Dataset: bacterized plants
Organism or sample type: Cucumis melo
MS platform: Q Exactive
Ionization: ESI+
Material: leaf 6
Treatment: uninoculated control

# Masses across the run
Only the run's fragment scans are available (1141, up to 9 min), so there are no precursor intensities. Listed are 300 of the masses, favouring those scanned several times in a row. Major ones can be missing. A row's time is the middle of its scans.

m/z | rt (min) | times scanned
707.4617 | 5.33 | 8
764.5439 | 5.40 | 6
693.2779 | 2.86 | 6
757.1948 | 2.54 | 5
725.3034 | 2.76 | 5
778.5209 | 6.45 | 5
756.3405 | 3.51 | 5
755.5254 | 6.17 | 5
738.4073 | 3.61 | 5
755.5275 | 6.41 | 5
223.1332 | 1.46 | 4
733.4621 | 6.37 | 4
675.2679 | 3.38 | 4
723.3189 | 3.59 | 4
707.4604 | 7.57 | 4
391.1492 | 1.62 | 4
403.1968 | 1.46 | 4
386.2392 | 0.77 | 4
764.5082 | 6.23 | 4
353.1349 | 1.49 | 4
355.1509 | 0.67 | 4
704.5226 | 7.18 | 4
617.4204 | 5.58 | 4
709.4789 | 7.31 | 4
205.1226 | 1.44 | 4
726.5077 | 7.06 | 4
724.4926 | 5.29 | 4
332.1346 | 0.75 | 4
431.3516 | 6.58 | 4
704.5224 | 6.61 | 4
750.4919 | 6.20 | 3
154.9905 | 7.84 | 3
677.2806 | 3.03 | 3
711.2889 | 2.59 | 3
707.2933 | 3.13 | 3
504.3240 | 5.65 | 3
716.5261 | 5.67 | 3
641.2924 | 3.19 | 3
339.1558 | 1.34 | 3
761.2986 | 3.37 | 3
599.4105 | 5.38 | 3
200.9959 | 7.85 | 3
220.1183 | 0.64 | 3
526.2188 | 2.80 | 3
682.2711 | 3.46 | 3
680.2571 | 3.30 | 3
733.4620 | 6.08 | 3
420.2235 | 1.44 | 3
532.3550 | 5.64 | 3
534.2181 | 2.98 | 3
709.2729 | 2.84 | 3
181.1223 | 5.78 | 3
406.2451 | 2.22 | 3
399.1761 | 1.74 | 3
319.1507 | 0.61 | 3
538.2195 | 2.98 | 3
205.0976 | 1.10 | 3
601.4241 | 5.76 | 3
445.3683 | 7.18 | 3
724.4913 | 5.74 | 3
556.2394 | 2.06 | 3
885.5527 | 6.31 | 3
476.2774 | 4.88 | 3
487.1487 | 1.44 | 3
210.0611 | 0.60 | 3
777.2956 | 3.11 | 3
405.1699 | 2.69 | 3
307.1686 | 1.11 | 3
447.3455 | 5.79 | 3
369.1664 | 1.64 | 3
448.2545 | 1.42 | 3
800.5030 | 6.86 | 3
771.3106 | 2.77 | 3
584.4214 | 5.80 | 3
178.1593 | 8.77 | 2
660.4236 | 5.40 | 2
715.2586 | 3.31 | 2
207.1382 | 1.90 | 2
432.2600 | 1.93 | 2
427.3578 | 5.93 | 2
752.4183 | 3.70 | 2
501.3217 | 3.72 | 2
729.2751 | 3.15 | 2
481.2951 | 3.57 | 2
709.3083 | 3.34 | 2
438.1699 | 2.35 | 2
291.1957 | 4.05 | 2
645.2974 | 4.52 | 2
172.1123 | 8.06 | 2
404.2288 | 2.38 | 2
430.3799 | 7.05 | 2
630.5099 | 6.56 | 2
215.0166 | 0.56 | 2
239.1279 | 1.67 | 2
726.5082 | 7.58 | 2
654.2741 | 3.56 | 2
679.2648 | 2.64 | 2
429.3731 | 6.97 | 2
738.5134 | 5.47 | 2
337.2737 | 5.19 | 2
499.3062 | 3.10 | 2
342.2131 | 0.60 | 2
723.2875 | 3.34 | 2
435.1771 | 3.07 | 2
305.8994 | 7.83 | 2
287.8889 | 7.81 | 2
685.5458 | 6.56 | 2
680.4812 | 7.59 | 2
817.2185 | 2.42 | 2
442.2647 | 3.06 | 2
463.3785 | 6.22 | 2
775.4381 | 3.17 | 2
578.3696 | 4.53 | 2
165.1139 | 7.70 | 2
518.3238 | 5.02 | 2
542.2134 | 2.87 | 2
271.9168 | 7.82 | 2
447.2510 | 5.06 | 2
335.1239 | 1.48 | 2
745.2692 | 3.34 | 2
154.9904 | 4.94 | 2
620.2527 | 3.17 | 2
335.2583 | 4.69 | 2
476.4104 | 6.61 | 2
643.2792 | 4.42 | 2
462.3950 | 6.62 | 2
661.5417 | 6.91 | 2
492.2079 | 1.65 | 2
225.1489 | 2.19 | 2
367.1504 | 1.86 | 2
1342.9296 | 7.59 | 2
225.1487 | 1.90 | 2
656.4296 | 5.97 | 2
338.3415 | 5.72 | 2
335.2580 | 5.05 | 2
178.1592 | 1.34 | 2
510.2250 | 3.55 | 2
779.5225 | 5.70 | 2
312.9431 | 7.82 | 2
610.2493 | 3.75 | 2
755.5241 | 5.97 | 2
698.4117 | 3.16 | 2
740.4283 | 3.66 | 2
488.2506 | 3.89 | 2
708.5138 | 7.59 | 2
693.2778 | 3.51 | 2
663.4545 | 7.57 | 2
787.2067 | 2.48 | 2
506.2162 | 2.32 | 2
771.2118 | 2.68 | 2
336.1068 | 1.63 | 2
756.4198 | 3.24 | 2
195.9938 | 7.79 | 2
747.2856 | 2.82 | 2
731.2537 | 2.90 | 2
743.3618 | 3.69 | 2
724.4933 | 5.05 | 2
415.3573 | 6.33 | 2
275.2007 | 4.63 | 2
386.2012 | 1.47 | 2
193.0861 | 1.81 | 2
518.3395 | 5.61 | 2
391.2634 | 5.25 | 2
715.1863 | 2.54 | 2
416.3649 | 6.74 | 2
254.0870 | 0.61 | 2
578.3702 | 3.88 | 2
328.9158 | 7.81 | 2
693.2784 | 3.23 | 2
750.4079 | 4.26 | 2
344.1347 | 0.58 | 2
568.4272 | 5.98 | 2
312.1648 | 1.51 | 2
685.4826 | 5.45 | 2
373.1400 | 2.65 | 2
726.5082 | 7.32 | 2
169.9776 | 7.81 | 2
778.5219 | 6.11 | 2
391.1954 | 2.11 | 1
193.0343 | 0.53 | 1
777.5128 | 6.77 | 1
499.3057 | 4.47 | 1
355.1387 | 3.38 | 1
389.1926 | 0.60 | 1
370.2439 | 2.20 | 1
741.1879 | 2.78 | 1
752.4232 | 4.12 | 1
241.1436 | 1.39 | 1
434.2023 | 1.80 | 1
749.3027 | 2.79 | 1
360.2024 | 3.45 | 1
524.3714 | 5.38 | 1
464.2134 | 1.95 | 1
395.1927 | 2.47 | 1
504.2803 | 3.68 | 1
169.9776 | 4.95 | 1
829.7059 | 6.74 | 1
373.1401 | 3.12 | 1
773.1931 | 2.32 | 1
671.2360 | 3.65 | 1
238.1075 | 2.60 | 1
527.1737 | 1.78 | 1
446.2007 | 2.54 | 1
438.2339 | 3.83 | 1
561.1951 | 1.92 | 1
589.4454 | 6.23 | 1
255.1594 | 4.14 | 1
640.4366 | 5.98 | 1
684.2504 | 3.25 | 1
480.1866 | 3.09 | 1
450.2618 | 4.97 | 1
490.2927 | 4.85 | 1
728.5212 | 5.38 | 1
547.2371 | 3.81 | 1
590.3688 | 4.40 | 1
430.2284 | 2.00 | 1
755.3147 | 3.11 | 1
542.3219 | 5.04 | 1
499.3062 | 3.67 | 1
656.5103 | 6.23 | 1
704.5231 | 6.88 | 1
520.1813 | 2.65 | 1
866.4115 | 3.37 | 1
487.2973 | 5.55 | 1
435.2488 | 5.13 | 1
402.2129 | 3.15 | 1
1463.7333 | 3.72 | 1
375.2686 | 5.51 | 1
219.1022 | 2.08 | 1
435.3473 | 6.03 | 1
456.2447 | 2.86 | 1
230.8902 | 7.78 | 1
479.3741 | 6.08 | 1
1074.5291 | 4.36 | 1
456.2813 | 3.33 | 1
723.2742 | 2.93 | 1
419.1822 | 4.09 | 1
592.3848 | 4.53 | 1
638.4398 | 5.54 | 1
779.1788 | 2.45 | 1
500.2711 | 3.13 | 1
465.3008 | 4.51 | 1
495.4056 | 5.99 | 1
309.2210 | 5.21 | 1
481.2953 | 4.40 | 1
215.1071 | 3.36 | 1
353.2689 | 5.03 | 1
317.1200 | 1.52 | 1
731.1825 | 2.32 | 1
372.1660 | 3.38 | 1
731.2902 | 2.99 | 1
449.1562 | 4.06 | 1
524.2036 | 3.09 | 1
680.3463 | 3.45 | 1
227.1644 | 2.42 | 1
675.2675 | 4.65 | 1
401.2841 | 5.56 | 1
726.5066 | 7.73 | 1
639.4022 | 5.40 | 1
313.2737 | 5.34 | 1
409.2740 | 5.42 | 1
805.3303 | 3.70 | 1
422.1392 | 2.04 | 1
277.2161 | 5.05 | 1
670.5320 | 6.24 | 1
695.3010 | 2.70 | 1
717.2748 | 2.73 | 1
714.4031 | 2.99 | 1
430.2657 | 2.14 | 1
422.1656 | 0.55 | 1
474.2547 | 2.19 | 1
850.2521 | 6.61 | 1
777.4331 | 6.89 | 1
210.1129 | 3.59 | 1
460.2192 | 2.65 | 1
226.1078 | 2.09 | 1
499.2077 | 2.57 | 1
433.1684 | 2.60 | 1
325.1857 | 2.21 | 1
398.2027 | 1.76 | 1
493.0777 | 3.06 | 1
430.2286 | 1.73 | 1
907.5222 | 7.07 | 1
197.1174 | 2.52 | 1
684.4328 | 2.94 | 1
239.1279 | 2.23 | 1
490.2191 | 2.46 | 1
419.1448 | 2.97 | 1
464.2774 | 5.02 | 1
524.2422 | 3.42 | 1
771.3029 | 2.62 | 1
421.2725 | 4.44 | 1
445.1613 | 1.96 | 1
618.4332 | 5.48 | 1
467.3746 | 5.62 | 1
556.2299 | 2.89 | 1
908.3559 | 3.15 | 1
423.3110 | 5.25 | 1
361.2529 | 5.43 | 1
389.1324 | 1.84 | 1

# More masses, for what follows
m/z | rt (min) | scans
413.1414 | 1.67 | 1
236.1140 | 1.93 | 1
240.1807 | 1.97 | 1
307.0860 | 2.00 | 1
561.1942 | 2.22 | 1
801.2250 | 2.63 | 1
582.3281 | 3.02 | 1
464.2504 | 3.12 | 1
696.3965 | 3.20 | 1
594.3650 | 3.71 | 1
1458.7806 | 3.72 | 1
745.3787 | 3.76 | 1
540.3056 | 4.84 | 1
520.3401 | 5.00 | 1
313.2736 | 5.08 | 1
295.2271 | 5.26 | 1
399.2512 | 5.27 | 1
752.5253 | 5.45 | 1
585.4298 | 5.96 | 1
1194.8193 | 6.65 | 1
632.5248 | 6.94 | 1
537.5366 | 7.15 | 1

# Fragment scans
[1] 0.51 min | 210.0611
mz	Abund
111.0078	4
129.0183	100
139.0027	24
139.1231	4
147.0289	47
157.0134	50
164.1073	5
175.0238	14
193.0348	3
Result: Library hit: Citric acid; C6H8O7; [M+NH4]+; O=C(O)CC(O)(CC(=O)O)C(=O)O. Class: Organic acids and derivatives > Carboxylic acids and derivatives.
Peak formulas, by exact mass: 193.0348: C6H9O7+ (loss of NH3); 175.0238: C6H7O6+ (loss of H2O + NH3); 157.0134: C6H5O5+ (loss of 2 H2O + NH3); 147.0289: C5H7O5+ (loss of CH5NO2); 129.0183: C5H5O4+; 111.0078: C5H3O3+

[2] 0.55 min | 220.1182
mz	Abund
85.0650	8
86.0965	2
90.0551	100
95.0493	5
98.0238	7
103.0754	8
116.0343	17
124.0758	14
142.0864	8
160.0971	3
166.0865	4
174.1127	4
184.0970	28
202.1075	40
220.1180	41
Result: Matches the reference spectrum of pantothenic acid. Formula C9H17NO5, ion [M+H]+, structure CC(C)(CO)C(O)C(=O)NCCC(=O)O. (Organic oxygen compounds / Organooxygen compounds).
Peak formulas, by exact mass: 220.1180: C9H18NO5+ (precursor); 202.1075: C9H16NO4+ (loss of H2O); 184.0970: C9H14NO3+ (loss of 2 H2O); 174.1127: C8H16NO3+ (loss of CH2O2); 166.0865: C9H12NO2+ (loss of 3 H2O); 160.0971: C7H14NO3+ (*CNC(=O)C(O)C(C)(C)CO); 142.0864: C7H12NO2+ (loss of C2H6O3); 124.0758: C7H10NO+; 116.0343: C4H6NO3+ (*C(=O)NCCC(=O)O); 103.0754: C5H11O2+ (*C(O)C(C)(C)CO); 98.0238: C4H4NO2+; 95.0493: C6H7O+; 90.0551: C3H8NO2+; 86.0965: C5H12N+; 85.0650: C5H9O+

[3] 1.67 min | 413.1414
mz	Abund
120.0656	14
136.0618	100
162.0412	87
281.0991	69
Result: [M+H]+ of C15H20N6O8, probably N6-Threonylcarbamoyladenosine, CC(O)C(NC(=O)Nc1ncnc2c1ncn2C1OC(CO)C(O)C1O)C(=O)O. Confidence 0.76. Class: Purine nucleosides.
Candidates for C15H20N6O8 [M+H]+, with the chance of each: N6-Threonylcarbamoyladenosine, CC(O)C(NC(=O)Nc1ncnc2c1ncn2C1OC(CO)C(O)C1O)C(=O)O, p=0.76; other, p=0.24
Peak formulas, by exact mass: 281.0991: C10H13N6O4+ (*n1cnc2c(NC(=O)NC(C(=O)O)C(C)O)ncnc21); 162.0412: C6H4N5O+; 136.0618: C5H6N5+ protonated adenine; 120.0656: C4H10NO3+ (*NC(C(=O)O)C(C)O)

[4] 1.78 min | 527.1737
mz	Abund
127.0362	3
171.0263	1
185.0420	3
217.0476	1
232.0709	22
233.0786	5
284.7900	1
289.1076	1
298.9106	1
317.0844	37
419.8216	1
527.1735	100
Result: [M+Na]+ of C22H32O13; a weak lead is COc1cc(C=CCO)cc(OC)c1OC1OC(CO)C(O)C(O)C1OC1OCC(O)(CO)C1O or something close to it. Confidence 0.51. Class: Organooxygen compounds.
Candidates for C22H32O13 [M+Na]+, with the chance of each: COc1cc(C=CCO)cc(OC)c1OC1OC(CO)C(O)C(O)C1OC1OCC(O)(CO)C1O, p=0.19; Tinosinen, COc1cc(C=CCO)cc(OC)c1OC1OC(CO)C(O)C(OC2OCC(O)(CO)C2O)C1O, p=0.16; COc1cc(C=CCO)cc(OC)c1OC1OC(CO)C(O)C(OC2OCC(O)(OC)C2O)C1O, p=0.04; other, p=0.61
Peak formulas, by exact mass: 527.1735: C22H32NaO13+ (precursor); 317.0844: C11H18NaO9+; 233.0786: C11H14NaO4+; 232.0709: C11H13NaO4+•; 185.0420: C6H10NaO5+; 127.0362: C4H8NaO3+

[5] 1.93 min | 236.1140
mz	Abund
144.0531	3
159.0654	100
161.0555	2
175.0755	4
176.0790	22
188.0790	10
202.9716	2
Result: Tentatively triacetin, CC(=O)OCC(COC(C)=O)OC(C)=O (C9H14O6, [M+NH4]+). A better scan would help confirm this. Confidence 0.50.
Candidates for C9H14O6 [M+NH4]+, with the chance of each: triacetin, CC(=O)OCC(COC(C)=O)OC(C)=O, p=0.50; other, p=0.50
Peak formulas, by exact mass: 159.0654: C7H11O4+ (loss of C2H7NO2)

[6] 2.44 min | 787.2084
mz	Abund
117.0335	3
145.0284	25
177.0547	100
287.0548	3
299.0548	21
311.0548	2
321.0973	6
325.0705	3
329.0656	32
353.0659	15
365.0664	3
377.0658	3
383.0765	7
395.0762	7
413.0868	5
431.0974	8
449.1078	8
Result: COc1cc(C=CC(=O)OCC2OC(OC3C(c4c(O)cc5oc(-c6ccc(O)c(O)c6)cc(=O)c5c4O)OC(CO)C(O)C3O)C(O)C(O)C2O)ccc1O or a close isomer (C37H38O19, [M+H]+). Confidence 0.99. Class: Flavonoids.
Candidates for C37H38O19 [M+H]+, with the chance of each: COc1cc(C=CC(=O)OCC2OC(OC3C(c4c(O)cc5oc(-c6ccc(O)c(O)c6)cc(=O)c5c4O)OC(CO)C(O)C3O)C(O)C(O)C2O)ccc1O, p=0.19; 7-O-(6-feruoylglucosyl)isoorientin, COc1cc(C=CC(=O)OCC2OC(Oc3cc4oc(-c5ccc(O)c(O)c5)cc(=O)c4c(O)c3C3OC(CO)C(O)C(O)C3O)C(O)C(O)C2O)ccc1O, p=0.08; other, p=0.73
Peak formulas, by exact mass: 449.1078: C21H21O11+; 431.0974: C21H19O10+; 413.0868: C21H17O9+; 395.0762: C21H15O8+; 383.0765: C20H15O8+; 353.0659: C19H13O7+; 329.0656: C17H13O7+; 321.0973: C16H17O7+; 299.0548: C16H11O6+; 177.0547: C10H9O3+; 145.0284: C9H5O2+

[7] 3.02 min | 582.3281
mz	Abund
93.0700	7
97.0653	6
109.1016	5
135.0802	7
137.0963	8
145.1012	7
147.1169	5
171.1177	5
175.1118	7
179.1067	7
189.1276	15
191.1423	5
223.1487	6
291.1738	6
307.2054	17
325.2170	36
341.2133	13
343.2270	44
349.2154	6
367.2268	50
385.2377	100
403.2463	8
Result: [M+NH4]+ of C30H44O10; a weak lead is CC(=O)C1C(O)CC2(C)C3CC=C4C(CC(OC5OC(CO)C(O)C(O)C5O)C(=O)C4(C)C)C3(C)C(=O)CC12C or something close to it. Confidence 0.51.
Candidates for C30H44O10 [M+NH4]+, with the chance of each: CC(=O)C1C(O)CC2(C)C3CC=C4C(CC(OC5OC(CO)C(O)C(O)C5O)C(=O)C4(C)C)C3(C)C(=O)CC12C, p=0.39; other, p=0.61
Peak formulas, by exact mass: 385.2377: C24H33O4+; 343.2270: C22H31O3+; 325.2170: C22H29O2+; 307.2054: C22H27O+; 291.1738: C21H23O+; 223.1487: C17H19+; 191.1423: C13H19O+; 189.1276: C13H17O+; 179.1067: C11H15O2+; 175.1118: C12H15O+; 171.1177: C13H15+; 147.1169: C11H15+; 145.1012: C11H13+; 137.0963: C9H13O+; 135.0802: C9H11O+; 109.1016: C8H13+; 97.0653: C6H9O+; 93.0700: C7H9+

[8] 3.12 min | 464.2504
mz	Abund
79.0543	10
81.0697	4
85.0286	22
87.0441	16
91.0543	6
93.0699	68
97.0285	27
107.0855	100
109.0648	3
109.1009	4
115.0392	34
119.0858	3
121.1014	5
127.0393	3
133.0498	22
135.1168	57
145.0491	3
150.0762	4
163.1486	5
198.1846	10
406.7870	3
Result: C21H34O10, [M+NH4]+: CC1(C)C2CC=C(COC3OC(COC4OCC(O)(CO)C4O)C(O)C(O)C3O)C1C2 or an isomer (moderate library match).
Peak formulas, by exact mass: 150.0762: C5H12NO4+; 145.0491: C6H9O4+; 135.1168: C10H15+; 133.0498: C5H9O4+; 127.0393: C6H7O3+; 115.0392: C5H7O3+; 109.1009: C8H13+; 107.0855: C8H11+; 97.0285: C5H5O2+; 93.0699: C7H9+; 91.0543: C7H7+; 87.0441: C4H7O2+; 85.0286: C4H5O2+; 81.0697: C6H9+; 79.0543: C6H7+

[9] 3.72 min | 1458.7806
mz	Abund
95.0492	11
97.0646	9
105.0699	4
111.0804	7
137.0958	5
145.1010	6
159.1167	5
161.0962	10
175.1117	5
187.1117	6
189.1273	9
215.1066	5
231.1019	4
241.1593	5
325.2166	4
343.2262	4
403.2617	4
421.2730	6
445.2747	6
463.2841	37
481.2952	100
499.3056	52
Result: [2M+NH4]+ of C38H56O13; a weak lead is Cucurbitacin B 2-O-beta-D-glucoside, CC(=O)OC(C)(C)C=CC(=O)C(C)(O)C1C(O)CC2(C)C3CC=C4C(CC(OC5OC(CO)C(O)C(O)C5O)C(=O)C4(C)C)C3(C)C(=O)CC12C or something close to it. Confidence 0.67. Class: Steroids and steroid derivatives. This ion alone may not settle the call.
Peak formulas, by exact mass: 499.3056: C30H43O6+; 481.2952: C30H41O5+; 463.2841: C30H39O4+; 445.2747: C30H37O3+; 421.2730: C28H37O3+; 325.2166: C22H29O2+; 241.1593: C17H21O+; 231.1019: C14H15O3+; 215.1066: C14H15O2+; 189.1273: C13H17O+; 187.1117: C13H15O+; 175.1117: C12H15O+; 161.0962: C11H13O+; 159.1167: C12H15+; 145.1010: C11H13+; 137.0958: C9H13O+; 111.0804: C7H11O+; 97.0646: C6H9O+; 95.0492: C6H7O+

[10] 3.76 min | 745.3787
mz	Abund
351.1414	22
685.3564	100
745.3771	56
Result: [M+Na]+ of C38H58O13; probably Arvenin II, CC(=O)OC(C)(C)CCC(=O)C(C)(O)C1C(O)CC2(C)C3CC=C4C(CC(OC5OC(CO)C(O)C(O)C5O)C(=O)C4(C)C)C3(C)C(=O)CC12C or a near isomer. Confidence 0.79.
Candidates for C38H58O13 [M+Na]+, with the chance of each: Arvenin II, CC(=O)OC(C)(C)CCC(=O)C(C)(O)C1C(O)CC2(C)C3CC=C4C(CC(OC5OC(CO)C(O)C(O)C5O)C(=O)C4(C)C)C3(C)C(=O)CC12C, p=0.45; other, p=0.55
Peak formulas, by exact mass: 745.3771: C38H58NaO13+ (precursor); 685.3564: C36H54NaO11+ (loss of C2H4O2); 351.1414: C16H24NaO7+

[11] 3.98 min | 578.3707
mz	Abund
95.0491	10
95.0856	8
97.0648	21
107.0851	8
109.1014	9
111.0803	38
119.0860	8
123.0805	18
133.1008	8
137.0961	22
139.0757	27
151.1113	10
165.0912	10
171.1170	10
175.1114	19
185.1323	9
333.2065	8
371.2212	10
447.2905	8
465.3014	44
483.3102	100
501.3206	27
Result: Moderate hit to Cucurbitacin q1, CC(=O)OC(C)(C)C=CC(=O)C(C)(O)C1C(O)CC2(C)C3CC=C4C(CC(O)C(O)C4(C)C)C3(C)C(=O)CC12C; C32H48O8 as [M+NH4]+. The formula is firmer than the structure.
Peak formulas, by exact mass: 501.3206: C30H45O6+ (loss of C2H7NO2); 483.3102: C30H43O5+; 465.3014: C30H41O4+; 447.2905: C30H39O3+; 333.2065: C20H29O4+; 171.1170: C13H15+; 151.1113: C10H15O+; 139.0757: C8H11O2+; 137.0961: C9H13O+; 133.1008: C10H13+; 123.0805: C8H11O+; 119.0860: C9H11+; 111.0803: C7H11O+; 109.1014: C8H13+; 107.0851: C8H11+; 97.0648: C6H9O+; 95.0856: C7H11+; 95.0491: C6H7O+

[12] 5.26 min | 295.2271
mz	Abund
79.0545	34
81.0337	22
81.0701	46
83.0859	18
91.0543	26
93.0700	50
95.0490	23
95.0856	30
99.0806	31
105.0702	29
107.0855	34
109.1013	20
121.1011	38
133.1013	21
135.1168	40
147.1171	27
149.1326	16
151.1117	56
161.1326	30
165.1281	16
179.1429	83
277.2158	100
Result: A weak lead: FA 18:3;O, C18H30O3, [M+H]+. Confidence 0.54.
Peak formulas, by exact mass: 277.2158: C18H29O2+ (loss of H2O); 179.1429: C12H19O+; 165.1281: C11H17O+; 161.1326: C12H17+; 151.1117: C10H15O+; 149.1326: C11H17+; 147.1171: C11H15+; 135.1168: C10H15+; 133.1013: C10H13+; 121.1011: C9H13+; 109.1013: C8H13+; 107.0855: C8H11+; 105.0702: C8H9+; 99.0806: C6H11O+; 95.0856: C7H11+; 95.0490: C6H7O+; 93.0700: C7H9+; 91.0543: C7H7+; 83.0859: C6H11+; 81.0701: C6H9+; 81.0337: C5H5O+; 79.0545: C6H7+

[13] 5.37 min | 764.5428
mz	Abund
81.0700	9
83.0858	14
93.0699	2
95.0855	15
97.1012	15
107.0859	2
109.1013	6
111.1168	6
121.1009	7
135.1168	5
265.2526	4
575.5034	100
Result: Fragments are those of a phosphatidylglycerol (or its isomer BMP). Mass fits PG 34:2, C40H75O10P, as [M+NH4]+.
Peak formulas, by exact mass: 575.5034: C37H67O4+; 135.1168: C10H15+; 121.1009: C9H13+; 111.1168: C8H15+; 109.1013: C8H13+; 97.1012: C7H13+; 95.0855: C7H11+; 83.0858: C6H11+; 81.0700: C6H9+

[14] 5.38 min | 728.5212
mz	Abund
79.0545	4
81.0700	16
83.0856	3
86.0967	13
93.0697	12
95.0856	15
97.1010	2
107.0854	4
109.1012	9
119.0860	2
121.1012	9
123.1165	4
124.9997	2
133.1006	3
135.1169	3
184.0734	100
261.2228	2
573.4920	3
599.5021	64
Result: phosphatidylcholine; PC 32:3; C40H74NO8P; [M+H]+.
Peak formulas, by exact mass: 599.5021: C39H67O4+; 184.0734: C5H15NO4P+; 121.1012: C9H13+; 109.1012: C8H13+; 107.0854: C8H11+; 95.0856: C7H11+; 93.0697: C7H9+; 86.0967: C5H12N+; 81.0700: C6H9+

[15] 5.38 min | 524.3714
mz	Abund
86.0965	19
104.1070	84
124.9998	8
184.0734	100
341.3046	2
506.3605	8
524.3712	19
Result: LPC 18:0, C26H54NO7P, [M+H]+; lysophosphatidylcholine by its class-specific fragments.
Peak formulas, by exact mass: 524.3712: C26H55NO7P+ (precursor); 506.3605: C26H53NO6P+ (loss of H2O); 184.0734: C5H15NO4P+; 124.9998: C2H6O4P+; 104.1070: C5H14NO+; 86.0965: C5H12N+

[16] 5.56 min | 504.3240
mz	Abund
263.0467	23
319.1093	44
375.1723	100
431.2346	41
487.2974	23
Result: Tentatively CC(C)(C)c1cc2c(c(C(C)(C)C)c1)OP(=O)(O)Oc1c(cc(C(C)(C)C)cc1C(C)(C)C)C2 (C29H43O4P, [M+NH4]+). Confidence 0.63.
Candidates for C29H43O4P [M+NH4]+, with the chance of each: CC(C)(C)c1cc2c(c(C(C)(C)C)c1)OP(=O)(O)Oc1c(cc(C(C)(C)C)cc1C(C)(C)C)C2, p=0.63; other, p=0.37
Peak formulas, by exact mass: 487.2974: C29H44O4P+ (loss of NH3); 431.2346: C25H36O4P+ (loss of C4H11N); 375.1723: C21H28O4P+; 319.1093: C17H20O4P+; 263.0467: C13H12O4P+

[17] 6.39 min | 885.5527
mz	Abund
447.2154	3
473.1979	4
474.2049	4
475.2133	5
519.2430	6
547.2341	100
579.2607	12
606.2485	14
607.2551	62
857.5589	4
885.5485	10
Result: [M+H]+ of C55H72N4O6; a weak lead is Pheophytin-b, C=Cc1c(C)c2cc3nc(c4c5[nH]c(cc6nc(cc1[nH]2)C(C=O)=C6CC)c(C)c5C(=O)C4C(=O)OC)C(CCC(=O)OCC=C(C)CCCC(C)CCCC(C)CCCC(C)C)C3C or something close to it. Confidence 0.67. Class: Tetrapyrroles and derivatives.
Peak formulas, by exact mass: 885.5485: C55H73N4O6+ (precursor); 857.5589: C54H73N4O5+ (loss of CO); 607.2551: C35H35N4O6+; 606.2485: C35H34N4O6+•; 579.2607: C34H35N4O5+; 547.2341: C33H31N4O4+

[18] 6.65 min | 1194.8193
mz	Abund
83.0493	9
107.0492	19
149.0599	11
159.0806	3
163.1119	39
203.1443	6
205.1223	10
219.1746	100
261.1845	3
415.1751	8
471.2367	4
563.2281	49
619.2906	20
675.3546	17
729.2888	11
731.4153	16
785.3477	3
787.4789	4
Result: [M+NH4]+ of C73H108O12, probably Antioxidant 1010, CC(C)(C)c1cc(CCC(=O)OCC(COC(=O)CCc2cc(C(C)(C)C)c(O)c(C(C)(C)C)c2)(COC(=O)CCc2cc(C(C)(C)C)c(O)c(C(C)(C)C)c2)COC(=O)CCc2cc(C(C)(C)C)c(O)c(C(C)(C)C)c2)cc(C(C)(C)C)c1O. Confidence 0.85.
Candidates for C73H108O12 [M+NH4]+, with the chance of each: Antioxidant 1010, CC(C)(C)c1cc(CCC(=O)OCC(COC(=O)CCc2cc(C(C)(C)C)c(O)c(C(C)(C)C)c2)(COC(=O)CCc2cc(C(C)(C)C)c(O)c(C(C)(C)C)c2)COC(=O)CCc2cc(C(C)(C)C)c(O)c(C(C)(C)C)c2)cc(C(C)(C)C)c1O, p=0.85; other, p=0.15
Peak formulas, by exact mass: 731.4153: C44H59O9+; 729.2888: C41H45O12+; 675.3546: C40H51O9+; 415.1751: C23H27O7+; 219.1746: C15H23O+ (*Cc1cc(C(C)(C)C)c(O)c(C(C)(C)C)c1); 205.1223: C13H17O2+; 163.1119: C11H15O+; 149.0599: C9H9O2+; 107.0492: C7H7O+ hydroxybenzyl; 83.0493: C5H7O+

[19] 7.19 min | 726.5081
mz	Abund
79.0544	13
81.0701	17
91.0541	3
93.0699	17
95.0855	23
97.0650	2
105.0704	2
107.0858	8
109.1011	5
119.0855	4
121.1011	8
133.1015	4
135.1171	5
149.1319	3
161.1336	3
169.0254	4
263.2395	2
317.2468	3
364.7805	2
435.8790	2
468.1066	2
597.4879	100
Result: [M+NH4]+ of C40H69O8P; a weak lead is CCC=CCC=CCC=CCCCCCCCC(=O)OC(COC(=O)CCCCCCCC=CCC=CCCCCC)COP(=O)(O)OC or something close to it. Confidence 0.65. Class: Glycerophospholipids.
Peak formulas, by exact mass: 597.4879: C39H65O4+; 135.1171: C10H15+; 121.1011: C9H13+; 109.1011: C8H13+; 107.0858: C8H11+; 95.0855: C7H11+; 93.0699: C7H9+; 81.0701: C6H9+; 79.0544: C6H7+

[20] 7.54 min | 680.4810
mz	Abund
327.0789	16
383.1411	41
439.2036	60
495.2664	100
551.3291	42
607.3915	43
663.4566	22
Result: [M+NH4]+ of C42H63O4P, probably Tris(2,4-di-tert-butylphenyl)phosphate, CC(C)(C)c1ccc(OP(=O)(Oc2ccc(C(C)(C)C)cc2C(C)(C)C)Oc2ccc(C(C)(C)C)cc2C(C)(C)C)c(C(C)(C)C)c1. Confidence 0.84. Class: Organic phosphoric acids and derivatives.
Candidates for C42H63O4P [M+NH4]+, with the chance of each: Tris(2,4-di-tert-butylphenyl)phosphate, CC(C)(C)c1ccc(OP(=O)(Oc2ccc(C(C)(C)C)cc2C(C)(C)C)Oc2ccc(C(C)(C)C)cc2C(C)(C)C)c(C(C)(C)C)c1, p=0.84; other, p=0.16
Peak formulas, by exact mass: 607.3915: C38H56O4P+ (loss of C4H11N); 551.3291: C34H48O4P+; 495.2664: C30H40O4P+; 439.2036: C26H32O4P+; 383.1411: C22H24O4P+; 327.0789: C18H16O4P+

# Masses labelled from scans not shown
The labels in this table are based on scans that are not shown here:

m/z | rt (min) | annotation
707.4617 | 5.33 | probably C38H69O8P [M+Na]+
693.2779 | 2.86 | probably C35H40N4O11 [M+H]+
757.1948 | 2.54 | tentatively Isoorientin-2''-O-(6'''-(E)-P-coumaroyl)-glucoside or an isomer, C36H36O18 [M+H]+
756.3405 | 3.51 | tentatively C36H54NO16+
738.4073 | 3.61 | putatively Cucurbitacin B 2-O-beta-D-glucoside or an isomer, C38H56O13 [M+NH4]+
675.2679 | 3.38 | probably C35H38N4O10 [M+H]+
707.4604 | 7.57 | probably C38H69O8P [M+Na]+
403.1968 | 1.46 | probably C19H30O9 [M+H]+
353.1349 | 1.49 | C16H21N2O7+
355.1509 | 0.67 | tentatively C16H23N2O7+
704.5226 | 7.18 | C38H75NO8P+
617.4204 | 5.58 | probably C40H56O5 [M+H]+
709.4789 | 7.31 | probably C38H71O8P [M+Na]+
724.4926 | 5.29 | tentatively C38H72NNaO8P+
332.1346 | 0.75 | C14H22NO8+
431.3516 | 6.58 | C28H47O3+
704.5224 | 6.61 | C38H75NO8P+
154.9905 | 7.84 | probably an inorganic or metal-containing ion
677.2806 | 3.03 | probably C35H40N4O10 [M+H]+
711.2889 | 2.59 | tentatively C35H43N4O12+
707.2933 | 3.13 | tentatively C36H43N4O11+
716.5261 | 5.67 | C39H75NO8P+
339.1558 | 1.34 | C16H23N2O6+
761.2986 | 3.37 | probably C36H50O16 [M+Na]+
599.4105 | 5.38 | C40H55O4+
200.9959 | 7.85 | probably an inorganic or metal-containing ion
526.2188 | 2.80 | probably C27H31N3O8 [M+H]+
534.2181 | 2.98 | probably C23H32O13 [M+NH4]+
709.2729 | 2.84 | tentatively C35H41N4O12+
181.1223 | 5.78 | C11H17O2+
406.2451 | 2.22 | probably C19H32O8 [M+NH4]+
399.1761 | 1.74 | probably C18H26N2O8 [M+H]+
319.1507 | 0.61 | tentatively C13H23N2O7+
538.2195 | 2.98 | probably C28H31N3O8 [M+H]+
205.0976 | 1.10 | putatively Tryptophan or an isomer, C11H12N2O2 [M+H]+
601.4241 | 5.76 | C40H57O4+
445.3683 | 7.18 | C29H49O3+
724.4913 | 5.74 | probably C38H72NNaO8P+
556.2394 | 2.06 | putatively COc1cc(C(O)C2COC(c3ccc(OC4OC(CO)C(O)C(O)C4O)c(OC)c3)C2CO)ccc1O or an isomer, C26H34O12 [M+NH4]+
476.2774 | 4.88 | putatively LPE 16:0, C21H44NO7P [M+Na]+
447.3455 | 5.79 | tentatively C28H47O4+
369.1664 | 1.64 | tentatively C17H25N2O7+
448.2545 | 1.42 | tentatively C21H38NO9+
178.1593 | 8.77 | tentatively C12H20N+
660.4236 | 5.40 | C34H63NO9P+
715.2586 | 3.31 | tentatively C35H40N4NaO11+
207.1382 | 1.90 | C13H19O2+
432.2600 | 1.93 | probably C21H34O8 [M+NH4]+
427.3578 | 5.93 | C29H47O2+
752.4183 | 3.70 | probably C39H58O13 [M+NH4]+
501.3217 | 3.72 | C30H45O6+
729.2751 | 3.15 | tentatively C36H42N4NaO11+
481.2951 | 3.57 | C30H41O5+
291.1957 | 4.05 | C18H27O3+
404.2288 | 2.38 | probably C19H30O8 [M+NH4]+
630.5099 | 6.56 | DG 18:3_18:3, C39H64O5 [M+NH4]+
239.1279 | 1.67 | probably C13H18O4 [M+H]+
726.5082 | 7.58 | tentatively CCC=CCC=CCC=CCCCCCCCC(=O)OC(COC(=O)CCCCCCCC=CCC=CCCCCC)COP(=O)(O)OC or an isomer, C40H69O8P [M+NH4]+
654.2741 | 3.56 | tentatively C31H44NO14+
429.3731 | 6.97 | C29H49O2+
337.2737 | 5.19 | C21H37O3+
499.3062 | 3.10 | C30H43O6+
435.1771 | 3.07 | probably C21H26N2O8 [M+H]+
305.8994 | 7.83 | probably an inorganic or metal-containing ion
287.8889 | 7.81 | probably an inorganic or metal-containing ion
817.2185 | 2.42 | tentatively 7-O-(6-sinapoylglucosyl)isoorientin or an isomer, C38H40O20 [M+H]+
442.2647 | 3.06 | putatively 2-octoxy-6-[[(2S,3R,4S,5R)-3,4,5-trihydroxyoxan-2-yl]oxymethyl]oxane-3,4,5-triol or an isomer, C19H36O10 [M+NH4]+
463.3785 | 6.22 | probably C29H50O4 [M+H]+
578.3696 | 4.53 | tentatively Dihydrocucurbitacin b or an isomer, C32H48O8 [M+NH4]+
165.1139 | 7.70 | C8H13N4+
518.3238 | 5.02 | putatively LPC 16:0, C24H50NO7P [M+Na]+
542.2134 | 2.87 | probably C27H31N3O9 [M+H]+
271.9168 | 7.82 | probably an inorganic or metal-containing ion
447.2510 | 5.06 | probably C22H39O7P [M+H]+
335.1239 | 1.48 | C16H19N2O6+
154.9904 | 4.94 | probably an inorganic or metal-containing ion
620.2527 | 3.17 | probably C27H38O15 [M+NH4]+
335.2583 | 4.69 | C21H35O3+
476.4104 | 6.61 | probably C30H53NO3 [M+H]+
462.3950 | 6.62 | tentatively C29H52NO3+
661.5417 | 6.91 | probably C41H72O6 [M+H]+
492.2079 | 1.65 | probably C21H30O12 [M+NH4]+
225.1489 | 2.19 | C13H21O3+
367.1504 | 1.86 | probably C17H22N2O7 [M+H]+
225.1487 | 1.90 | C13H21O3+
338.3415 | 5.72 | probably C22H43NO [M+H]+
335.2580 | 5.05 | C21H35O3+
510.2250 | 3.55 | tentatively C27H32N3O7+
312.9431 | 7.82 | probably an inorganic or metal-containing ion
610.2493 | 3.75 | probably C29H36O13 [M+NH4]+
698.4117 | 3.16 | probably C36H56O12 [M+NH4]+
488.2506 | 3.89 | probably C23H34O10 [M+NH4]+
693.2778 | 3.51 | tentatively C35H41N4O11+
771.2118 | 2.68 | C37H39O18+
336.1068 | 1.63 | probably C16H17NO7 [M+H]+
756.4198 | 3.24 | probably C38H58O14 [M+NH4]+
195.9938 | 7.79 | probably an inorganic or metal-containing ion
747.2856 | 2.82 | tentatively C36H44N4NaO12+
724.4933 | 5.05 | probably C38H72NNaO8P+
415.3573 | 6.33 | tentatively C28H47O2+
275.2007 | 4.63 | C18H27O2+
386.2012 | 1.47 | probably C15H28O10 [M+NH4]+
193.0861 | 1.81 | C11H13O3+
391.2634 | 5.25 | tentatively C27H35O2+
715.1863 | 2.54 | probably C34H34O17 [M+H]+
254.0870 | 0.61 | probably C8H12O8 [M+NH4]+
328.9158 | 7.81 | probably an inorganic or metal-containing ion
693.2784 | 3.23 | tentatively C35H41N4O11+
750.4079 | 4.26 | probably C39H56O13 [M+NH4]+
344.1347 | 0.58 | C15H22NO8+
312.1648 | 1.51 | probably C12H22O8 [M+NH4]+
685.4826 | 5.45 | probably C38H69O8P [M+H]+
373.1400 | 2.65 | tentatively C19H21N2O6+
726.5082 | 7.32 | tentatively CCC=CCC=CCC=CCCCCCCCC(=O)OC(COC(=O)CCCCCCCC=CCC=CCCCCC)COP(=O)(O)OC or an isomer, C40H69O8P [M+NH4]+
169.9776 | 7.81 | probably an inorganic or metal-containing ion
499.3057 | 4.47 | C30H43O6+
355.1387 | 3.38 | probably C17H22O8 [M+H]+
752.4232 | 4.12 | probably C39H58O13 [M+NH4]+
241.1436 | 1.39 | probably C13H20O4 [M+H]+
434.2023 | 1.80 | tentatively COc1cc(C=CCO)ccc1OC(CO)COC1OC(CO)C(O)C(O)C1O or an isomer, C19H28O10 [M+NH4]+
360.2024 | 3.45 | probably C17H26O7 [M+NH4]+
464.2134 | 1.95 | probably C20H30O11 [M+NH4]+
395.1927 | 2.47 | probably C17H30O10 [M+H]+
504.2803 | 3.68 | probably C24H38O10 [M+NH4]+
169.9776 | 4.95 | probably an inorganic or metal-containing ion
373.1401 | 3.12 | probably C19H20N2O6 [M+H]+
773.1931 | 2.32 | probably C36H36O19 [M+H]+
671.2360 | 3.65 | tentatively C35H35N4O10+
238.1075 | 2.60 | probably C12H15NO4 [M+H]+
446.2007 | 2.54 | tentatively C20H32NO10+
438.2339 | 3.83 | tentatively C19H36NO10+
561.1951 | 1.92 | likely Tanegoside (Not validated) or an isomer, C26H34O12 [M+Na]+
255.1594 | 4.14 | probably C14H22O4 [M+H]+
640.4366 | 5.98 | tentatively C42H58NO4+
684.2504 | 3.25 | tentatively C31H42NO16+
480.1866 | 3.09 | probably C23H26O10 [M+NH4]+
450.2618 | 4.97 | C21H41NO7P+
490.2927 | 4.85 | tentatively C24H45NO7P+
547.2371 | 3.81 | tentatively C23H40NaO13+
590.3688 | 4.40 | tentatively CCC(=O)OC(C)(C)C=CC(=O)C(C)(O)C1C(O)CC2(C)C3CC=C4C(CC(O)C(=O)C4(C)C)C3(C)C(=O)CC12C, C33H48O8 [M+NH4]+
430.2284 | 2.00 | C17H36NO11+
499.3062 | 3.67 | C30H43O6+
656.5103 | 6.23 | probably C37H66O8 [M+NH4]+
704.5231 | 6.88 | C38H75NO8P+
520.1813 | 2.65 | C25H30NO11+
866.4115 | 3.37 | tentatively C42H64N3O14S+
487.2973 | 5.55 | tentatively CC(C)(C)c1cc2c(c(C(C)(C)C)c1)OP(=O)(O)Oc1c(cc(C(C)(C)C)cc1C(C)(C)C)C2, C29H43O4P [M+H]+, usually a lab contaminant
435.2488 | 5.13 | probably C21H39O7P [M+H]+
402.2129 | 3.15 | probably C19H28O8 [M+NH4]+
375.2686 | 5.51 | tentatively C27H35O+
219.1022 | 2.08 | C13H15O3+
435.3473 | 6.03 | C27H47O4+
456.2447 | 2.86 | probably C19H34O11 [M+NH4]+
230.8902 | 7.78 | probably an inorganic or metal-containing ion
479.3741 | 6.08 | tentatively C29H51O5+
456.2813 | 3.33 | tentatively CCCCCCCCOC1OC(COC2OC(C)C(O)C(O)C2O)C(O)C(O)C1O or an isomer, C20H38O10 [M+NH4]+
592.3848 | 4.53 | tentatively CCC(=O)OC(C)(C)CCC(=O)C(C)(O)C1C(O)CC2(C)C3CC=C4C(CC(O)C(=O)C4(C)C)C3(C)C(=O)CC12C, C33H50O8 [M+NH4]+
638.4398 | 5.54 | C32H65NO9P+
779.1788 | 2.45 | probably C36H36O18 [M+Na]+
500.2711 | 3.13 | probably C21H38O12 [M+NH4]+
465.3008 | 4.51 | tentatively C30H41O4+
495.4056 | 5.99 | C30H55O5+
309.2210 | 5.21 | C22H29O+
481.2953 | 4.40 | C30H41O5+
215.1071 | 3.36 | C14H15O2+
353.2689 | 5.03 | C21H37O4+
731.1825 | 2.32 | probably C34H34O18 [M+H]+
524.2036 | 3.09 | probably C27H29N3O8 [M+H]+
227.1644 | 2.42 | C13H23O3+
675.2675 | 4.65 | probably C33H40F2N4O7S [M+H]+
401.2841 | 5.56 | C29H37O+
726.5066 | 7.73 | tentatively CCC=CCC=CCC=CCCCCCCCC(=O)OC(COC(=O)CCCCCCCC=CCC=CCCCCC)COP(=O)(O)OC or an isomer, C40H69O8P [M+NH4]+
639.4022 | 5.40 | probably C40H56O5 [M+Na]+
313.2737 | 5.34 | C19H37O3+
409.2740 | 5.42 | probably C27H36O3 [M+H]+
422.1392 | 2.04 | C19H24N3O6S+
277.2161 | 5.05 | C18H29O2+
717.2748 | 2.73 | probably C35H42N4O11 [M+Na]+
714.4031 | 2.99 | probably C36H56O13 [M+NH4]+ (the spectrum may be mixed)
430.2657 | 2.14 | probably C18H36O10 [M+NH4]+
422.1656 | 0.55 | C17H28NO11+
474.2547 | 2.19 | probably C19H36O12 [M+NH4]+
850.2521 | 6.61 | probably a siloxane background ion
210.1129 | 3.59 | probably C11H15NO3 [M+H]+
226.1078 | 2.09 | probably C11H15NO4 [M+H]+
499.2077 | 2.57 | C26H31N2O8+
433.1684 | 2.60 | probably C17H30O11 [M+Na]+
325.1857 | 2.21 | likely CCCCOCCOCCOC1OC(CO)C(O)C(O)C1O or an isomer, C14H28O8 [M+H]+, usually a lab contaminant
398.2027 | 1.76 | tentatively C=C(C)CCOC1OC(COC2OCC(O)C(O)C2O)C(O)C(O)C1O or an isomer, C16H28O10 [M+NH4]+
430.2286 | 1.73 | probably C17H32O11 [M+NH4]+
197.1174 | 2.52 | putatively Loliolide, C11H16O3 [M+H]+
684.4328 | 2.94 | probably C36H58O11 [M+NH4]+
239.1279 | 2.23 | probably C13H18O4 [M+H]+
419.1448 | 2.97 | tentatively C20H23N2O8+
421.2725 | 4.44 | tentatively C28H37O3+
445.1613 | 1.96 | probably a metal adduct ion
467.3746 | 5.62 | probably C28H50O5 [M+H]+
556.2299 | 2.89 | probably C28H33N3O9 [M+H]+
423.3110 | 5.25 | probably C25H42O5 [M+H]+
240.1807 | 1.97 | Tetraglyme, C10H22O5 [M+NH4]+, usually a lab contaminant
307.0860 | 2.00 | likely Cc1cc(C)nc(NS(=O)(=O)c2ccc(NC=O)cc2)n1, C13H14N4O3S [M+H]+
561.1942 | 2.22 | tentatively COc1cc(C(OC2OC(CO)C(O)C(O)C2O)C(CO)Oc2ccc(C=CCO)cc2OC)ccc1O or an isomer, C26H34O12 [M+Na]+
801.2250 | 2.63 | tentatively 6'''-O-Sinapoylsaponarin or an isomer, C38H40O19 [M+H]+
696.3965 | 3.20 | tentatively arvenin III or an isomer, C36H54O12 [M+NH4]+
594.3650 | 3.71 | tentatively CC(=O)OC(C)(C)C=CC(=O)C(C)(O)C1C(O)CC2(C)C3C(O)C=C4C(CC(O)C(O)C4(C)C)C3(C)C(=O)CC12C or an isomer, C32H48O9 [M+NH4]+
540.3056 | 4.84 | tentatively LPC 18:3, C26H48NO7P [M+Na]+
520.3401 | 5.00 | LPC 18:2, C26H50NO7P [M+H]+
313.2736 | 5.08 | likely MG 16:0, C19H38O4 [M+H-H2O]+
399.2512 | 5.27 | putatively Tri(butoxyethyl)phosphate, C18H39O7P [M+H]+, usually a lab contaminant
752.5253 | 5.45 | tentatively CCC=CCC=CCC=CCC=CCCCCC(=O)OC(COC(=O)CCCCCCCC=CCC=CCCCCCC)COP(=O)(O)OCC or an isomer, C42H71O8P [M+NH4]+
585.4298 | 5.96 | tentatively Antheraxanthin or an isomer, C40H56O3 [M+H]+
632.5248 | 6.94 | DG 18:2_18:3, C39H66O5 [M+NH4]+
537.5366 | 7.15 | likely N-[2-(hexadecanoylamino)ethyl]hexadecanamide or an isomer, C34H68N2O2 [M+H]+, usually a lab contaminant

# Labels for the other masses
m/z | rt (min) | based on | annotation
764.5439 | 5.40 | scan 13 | PG 34:2 or its isomer BMP, C40H75O10P [M+NH4]+
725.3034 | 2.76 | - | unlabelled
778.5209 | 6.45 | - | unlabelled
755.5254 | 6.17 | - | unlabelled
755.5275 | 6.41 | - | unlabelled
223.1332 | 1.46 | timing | probably [M+H-H2O]+ of the molecule that gives 241.1436 (C13H20O4)
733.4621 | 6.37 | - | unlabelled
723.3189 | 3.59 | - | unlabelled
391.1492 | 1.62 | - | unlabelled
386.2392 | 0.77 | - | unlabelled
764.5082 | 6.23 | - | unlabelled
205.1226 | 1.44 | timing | probably [M+H-2H2O]+ of the molecule that gives 241.1436 (C13H20O4)
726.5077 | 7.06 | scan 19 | tentatively CCC=CCC=CCC=CCCCCCCCC(=O)OC(COC(=O)CCCCCCCC=CCC=CCCCCC)COP(=O)(O)OC or an isomer, C40H69O8P [M+NH4]+
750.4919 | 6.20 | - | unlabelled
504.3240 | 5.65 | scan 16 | tentatively CC(C)(C)c1cc2c(c(C(C)(C)C)c1)OP(=O)(O)Oc1c(cc(C(C)(C)C)cc1C(C)(C)C)C2, C29H43O4P [M+NH4]+, usually a lab contaminant
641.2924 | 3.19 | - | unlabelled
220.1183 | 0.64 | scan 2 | putatively pantothenic acid, C9H17NO5 [M+H]+
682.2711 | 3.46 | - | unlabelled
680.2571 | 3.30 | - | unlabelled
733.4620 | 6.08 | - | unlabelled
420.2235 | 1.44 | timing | probably [M+NH4]+ of the molecule that gives 403.1968 (C19H30O9)
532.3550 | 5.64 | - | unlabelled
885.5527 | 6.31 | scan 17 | tentatively Pheophytin-b or an isomer, C55H72N4O6 [M+H]+
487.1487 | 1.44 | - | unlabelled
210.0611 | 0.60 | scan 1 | putatively Citric acid, C6H8O7 [M+NH4]+
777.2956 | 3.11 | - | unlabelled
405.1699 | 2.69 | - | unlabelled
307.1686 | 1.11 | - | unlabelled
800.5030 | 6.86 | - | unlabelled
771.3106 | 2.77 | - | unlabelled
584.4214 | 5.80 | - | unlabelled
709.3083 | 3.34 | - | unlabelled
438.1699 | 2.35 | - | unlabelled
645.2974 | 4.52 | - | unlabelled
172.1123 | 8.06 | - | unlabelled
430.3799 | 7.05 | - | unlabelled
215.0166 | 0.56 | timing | probably [M+Na]+ of the molecule that gives 210.0611 (putatively Citric acid)
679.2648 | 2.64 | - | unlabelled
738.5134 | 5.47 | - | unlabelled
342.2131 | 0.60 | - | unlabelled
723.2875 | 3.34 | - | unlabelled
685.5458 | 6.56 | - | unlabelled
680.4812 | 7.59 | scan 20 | likely Tris(2,4-di-tert-butylphenyl)phosphate, C42H63O4P [M+NH4]+, usually a lab contaminant
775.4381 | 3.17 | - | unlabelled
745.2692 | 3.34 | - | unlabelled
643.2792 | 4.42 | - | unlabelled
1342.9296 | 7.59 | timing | probably [2M+NH4]+ of the molecule that gives 680.4812 (likely Tris(2,4-di-tert-butylphenyl)phosphate), usually a lab contaminant
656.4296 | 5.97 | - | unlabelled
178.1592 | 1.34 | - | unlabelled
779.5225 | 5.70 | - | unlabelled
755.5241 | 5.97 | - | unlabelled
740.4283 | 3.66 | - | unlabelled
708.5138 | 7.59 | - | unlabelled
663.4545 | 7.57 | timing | probably [M+H]+ of the molecule that gives 680.4812 (likely Tris(2,4-di-tert-butylphenyl)phosphate), usually a lab contaminant
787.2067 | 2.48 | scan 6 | COc1cc(C=CC(=O)OCC2OC(OC3C(c4c(O)cc5oc(-c6ccc(O)c(O)c6)cc(=O)c5c4O)OC(CO)C(O)C3O)C(O)C(O)C2O)ccc1O or an isomer, C37H38O19 [M+H]+
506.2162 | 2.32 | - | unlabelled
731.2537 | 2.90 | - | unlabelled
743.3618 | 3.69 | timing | probably [M+Na]+ of the molecule that gives 738.4073 (putatively Cucurbitacin B 2-O-beta-D-glucoside or an isomer)
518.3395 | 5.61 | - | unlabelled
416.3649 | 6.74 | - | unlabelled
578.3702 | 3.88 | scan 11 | tentatively Cucurbitacin q1 or an isomer, C32H48O8 [M+NH4]+
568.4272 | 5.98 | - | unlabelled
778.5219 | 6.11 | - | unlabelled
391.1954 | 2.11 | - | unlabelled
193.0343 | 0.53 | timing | probably [M+H]+ of the molecule that gives 210.0611 (putatively Citric acid)
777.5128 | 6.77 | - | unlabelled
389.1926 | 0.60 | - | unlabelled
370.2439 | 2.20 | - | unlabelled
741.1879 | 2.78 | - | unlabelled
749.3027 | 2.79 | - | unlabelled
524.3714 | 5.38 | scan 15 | LPC 18:0, C26H54NO7P [M+H]+
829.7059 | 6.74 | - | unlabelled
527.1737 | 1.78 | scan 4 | tentatively COc1cc(C=CCO)cc(OC)c1OC1OC(CO)C(O)C(O)C1OC1OCC(O)(CO)C1O or an isomer, C22H32O13 [M+Na]+
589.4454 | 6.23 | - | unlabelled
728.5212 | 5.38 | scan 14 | PC 32:3, C40H74NO8P [M+H]+
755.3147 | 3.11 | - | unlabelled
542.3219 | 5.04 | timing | probably [M+Na]+ of the molecule that gives 520.3401 (LPC 18:2)
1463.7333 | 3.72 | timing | probably [2M+Na]+ of the molecule that gives 1458.7806 (tentatively Cucurbitacin B 2-O-beta-D-glucoside or an isomer)
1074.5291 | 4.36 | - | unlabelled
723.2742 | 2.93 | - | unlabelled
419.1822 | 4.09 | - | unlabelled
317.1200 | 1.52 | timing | probably [M+Na]+ of the molecule that gives 312.1648 (C12H22O8)
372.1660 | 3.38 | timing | probably [M+NH4]+ of the molecule that gives 355.1387 (C17H22O8)
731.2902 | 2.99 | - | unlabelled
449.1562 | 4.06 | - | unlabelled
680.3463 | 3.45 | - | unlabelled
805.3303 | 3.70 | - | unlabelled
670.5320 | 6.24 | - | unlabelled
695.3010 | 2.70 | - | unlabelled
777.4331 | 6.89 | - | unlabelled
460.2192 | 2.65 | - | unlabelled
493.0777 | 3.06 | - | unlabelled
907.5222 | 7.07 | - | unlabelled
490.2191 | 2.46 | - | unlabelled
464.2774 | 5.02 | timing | probably [M+NH4]+ of the molecule that gives 447.2510 (C22H39O7P)
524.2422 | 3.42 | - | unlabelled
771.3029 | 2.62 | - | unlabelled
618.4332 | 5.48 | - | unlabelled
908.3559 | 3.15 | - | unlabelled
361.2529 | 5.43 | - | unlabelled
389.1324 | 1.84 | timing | probably [M+Na]+ of the molecule that gives 367.1504 (C17H22N2O7)
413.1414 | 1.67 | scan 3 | likely N6-Threonylcarbamoyladenosine, C15H20N6O8 [M+H]+
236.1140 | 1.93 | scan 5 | tentatively triacetin, C9H14O6 [M+NH4]+
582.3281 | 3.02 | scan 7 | tentatively CC(=O)C1C(O)CC2(C)C3CC=C4C(CC(OC5OC(CO)C(O)C(O)C5O)C(=O)C4(C)C)C3(C)C(=O)CC12C or an isomer, C30H44O10 [M+NH4]+
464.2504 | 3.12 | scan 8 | tentatively CC1(C)C2CC=C(COC3OC(COC4OCC(O)(CO)C4O)C(O)C(O)C3O)C1C2 or an isomer, C21H34O10 [M+NH4]+
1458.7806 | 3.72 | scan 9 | tentatively Cucurbitacin B 2-O-beta-D-glucoside or an isomer, C38H56O13 [2M+NH4]+
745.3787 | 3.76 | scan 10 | likely Arvenin II or an isomer, C38H58O13 [M+Na]+
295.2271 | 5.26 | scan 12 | tentatively FA 18:3;O, C18H30O3 [M+H]+
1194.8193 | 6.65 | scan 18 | likely Antioxidant 1010, C73H108O12 [M+NH4]+, usually a lab contaminant

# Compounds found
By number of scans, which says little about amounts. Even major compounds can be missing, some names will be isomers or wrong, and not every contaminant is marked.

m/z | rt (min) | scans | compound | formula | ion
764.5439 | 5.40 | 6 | PG 34:2 or its isomer BMP | C40H75O10P | [M+NH4]+
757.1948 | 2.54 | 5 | tentatively Isoorientin-2''-O-(6'''-(E)-P-coumaroyl)-glucoside or an isomer | C36H36O18 | [M+H]+
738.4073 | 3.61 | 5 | putatively Cucurbitacin B 2-O-beta-D-glucoside or an isomer | C38H56O13 | [M+NH4]+
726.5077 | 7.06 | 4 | tentatively CCC=CCC=CCC=CCCCCCCCC(=O)OC(COC(=O)CCCCCCCC=CCC=CCCCCC)COP(=O)(O)OC or an isomer | C40H69O8P | [M+NH4]+
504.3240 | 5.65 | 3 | tentatively CC(C)(C)c1cc2c(c(C(C)(C)C)c1)OP(=O)(O)Oc1c(cc(C(C)(C)C)cc1C(C)(C)C)C2, usually a lab contaminant | C29H43O4P | [M+NH4]+
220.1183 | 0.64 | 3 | putatively pantothenic acid | C9H17NO5 | [M+H]+
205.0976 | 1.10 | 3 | putatively Tryptophan or an isomer | C11H12N2O2 | [M+H]+
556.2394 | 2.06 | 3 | putatively COc1cc(C(O)C2COC(c3ccc(OC4OC(CO)C(O)C(O)C4O)c(OC)c3)C2CO)ccc1O or an isomer | C26H34O12 | [M+NH4]+
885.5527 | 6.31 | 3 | tentatively Pheophytin-b or an isomer | C55H72N4O6 | [M+H]+
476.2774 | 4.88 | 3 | putatively LPE 16:0 | C21H44NO7P | [M+Na]+
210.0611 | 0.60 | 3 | putatively Citric acid | C6H8O7 | [M+NH4]+
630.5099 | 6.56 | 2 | DG 18:3_18:3 | C39H64O5 | [M+NH4]+
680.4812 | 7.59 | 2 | likely Tris(2,4-di-tert-butylphenyl)phosphate, usually a lab contaminant | C42H63O4P | [M+NH4]+
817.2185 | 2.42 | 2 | tentatively 7-O-(6-sinapoylglucosyl)isoorientin or an isomer | C38H40O20 | [M+H]+
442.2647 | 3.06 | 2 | putatively 2-octoxy-6-[[(2S,3R,4S,5R)-3,4,5-trihydroxyoxan-2-yl]oxymethyl]oxane-3,4,5-triol or an isomer | C19H36O10 | [M+NH4]+
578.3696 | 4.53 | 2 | tentatively Dihydrocucurbitacin b or an isomer | C32H48O8 | [M+NH4]+
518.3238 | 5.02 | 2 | putatively LPC 16:0 | C24H50NO7P | [M+Na]+
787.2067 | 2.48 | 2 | COc1cc(C=CC(=O)OCC2OC(OC3C(c4c(O)cc5oc(-c6ccc(O)c(O)c6)cc(=O)c5c4O)OC(CO)C(O)C3O)C(O)C(O)C2O)ccc1O or an isomer | C37H38O19 | [M+H]+
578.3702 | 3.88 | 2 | tentatively Cucurbitacin q1 or an isomer | C32H48O8 | [M+NH4]+
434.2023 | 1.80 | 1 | tentatively COc1cc(C=CCO)ccc1OC(CO)COC1OC(CO)C(O)C(O)C1O or an isomer | C19H28O10 | [M+NH4]+
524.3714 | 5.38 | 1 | LPC 18:0 | C26H54NO7P | [M+H]+
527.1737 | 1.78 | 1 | tentatively COc1cc(C=CCO)cc(OC)c1OC1OC(CO)C(O)C(O)C1OC1OCC(O)(CO)C1O or an isomer | C22H32O13 | [M+Na]+
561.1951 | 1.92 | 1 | likely Tanegoside (Not validated) or an isomer | C26H34O12 | [M+Na]+
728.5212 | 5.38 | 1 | PC 32:3 | C40H74NO8P | [M+H]+
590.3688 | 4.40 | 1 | tentatively CCC(=O)OC(C)(C)C=CC(=O)C(C)(O)C1C(O)CC2(C)C3CC=C4C(CC(O)C(=O)C4(C)C)C3(C)C(=O)CC12C | C33H48O8 | [M+NH4]+
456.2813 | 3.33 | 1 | tentatively CCCCCCCCOC1OC(COC2OC(C)C(O)C(O)C2O)C(O)C(O)C1O or an isomer | C20H38O10 | [M+NH4]+
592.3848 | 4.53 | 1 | tentatively CCC(=O)OC(C)(C)CCC(=O)C(C)(O)C1C(O)CC2(C)C3CC=C4C(CC(O)C(=O)C4(C)C)C3(C)C(=O)CC12C | C33H50O8 | [M+NH4]+
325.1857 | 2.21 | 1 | likely CCCCOCCOCCOC1OC(CO)C(O)C(O)C1O or an isomer, usually a lab contaminant | C14H28O8 | [M+H]+
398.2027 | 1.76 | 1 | tentatively C=C(C)CCOC1OC(COC2OCC(O)C(O)C2O)C(O)C(O)C1O or an isomer | C16H28O10 | [M+NH4]+
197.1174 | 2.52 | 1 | putatively Loliolide | C11H16O3 | [M+H]+
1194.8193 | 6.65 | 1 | likely Antioxidant 1010, usually a lab contaminant | C73H108O12 | [M+NH4]+
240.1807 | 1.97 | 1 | Tetraglyme, usually a lab contaminant | C10H22O5 | [M+NH4]+
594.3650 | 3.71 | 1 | tentatively CC(=O)OC(C)(C)C=CC(=O)C(C)(O)C1C(O)CC2(C)C3C(O)C=C4C(CC(O)C(O)C4(C)C)C3(C)C(=O)CC12C or an isomer | C32H48O9 | [M+NH4]+
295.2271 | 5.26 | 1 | tentatively FA 18:3;O | C18H30O3 | [M+H]+
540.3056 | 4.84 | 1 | tentatively LPC 18:3 | C26H48NO7P | [M+Na]+
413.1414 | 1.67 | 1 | likely N6-Threonylcarbamoyladenosine | C15H20N6O8 | [M+H]+
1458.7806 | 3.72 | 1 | tentatively Cucurbitacin B 2-O-beta-D-glucoside or an isomer | C38H56O13 | [2M+NH4]+
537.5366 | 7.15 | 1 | likely N-[2-(hexadecanoylamino)ethyl]hexadecanamide or an isomer, usually a lab contaminant | C34H68N2O2 | [M+H]+
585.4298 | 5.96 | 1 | tentatively Antheraxanthin or an isomer | C40H56O3 | [M+H]+
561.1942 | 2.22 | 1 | tentatively COc1cc(C(OC2OC(CO)C(O)C(O)C2O)C(CO)Oc2ccc(C=CCO)cc2OC)ccc1O or an isomer | C26H34O12 | [M+Na]+
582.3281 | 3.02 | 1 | tentatively CC(=O)C1C(O)CC2(C)C3CC=C4C(CC(OC5OC(CO)C(O)C(O)C5O)C(=O)C4(C)C)C3(C)C(=O)CC12C or an isomer | C30H44O10 | [M+NH4]+
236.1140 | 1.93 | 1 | tentatively triacetin | C9H14O6 | [M+NH4]+
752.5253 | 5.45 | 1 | tentatively CCC=CCC=CCC=CCC=CCCCCC(=O)OC(COC(=O)CCCCCCCC=CCC=CCCCCCC)COP(=O)(O)OCC or an isomer | C42H71O8P | [M+NH4]+
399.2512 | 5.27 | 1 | putatively Tri(butoxyethyl)phosphate, usually a lab contaminant | C18H39O7P | [M+H]+
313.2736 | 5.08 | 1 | likely MG 16:0 | C19H38O4 | [M+H-H2O]+
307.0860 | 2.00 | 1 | likely Cc1cc(C)nc(NS(=O)(=O)c2ccc(NC=O)cc2)n1 | C13H14N4O3S | [M+H]+
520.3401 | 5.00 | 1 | LPC 18:2 | C26H50NO7P | [M+H]+
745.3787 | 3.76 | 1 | likely Arvenin II or an isomer | C38H58O13 | [M+Na]+
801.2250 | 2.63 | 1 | tentatively 6'''-O-Sinapoylsaponarin or an isomer | C38H40O19 | [M+H]+
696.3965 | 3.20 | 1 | tentatively arvenin III or an isomer | C36H54O12 | [M+NH4]+
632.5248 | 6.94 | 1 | DG 18:2_18:3 | C39H66O5 | [M+NH4]+
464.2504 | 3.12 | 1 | tentatively CC1(C)C2CC=C(COC3OC(COC4OCC(O)(CO)C4O)C(O)C(O)C3O)C1C2 or an isomer | C21H34O10 | [M+NH4]+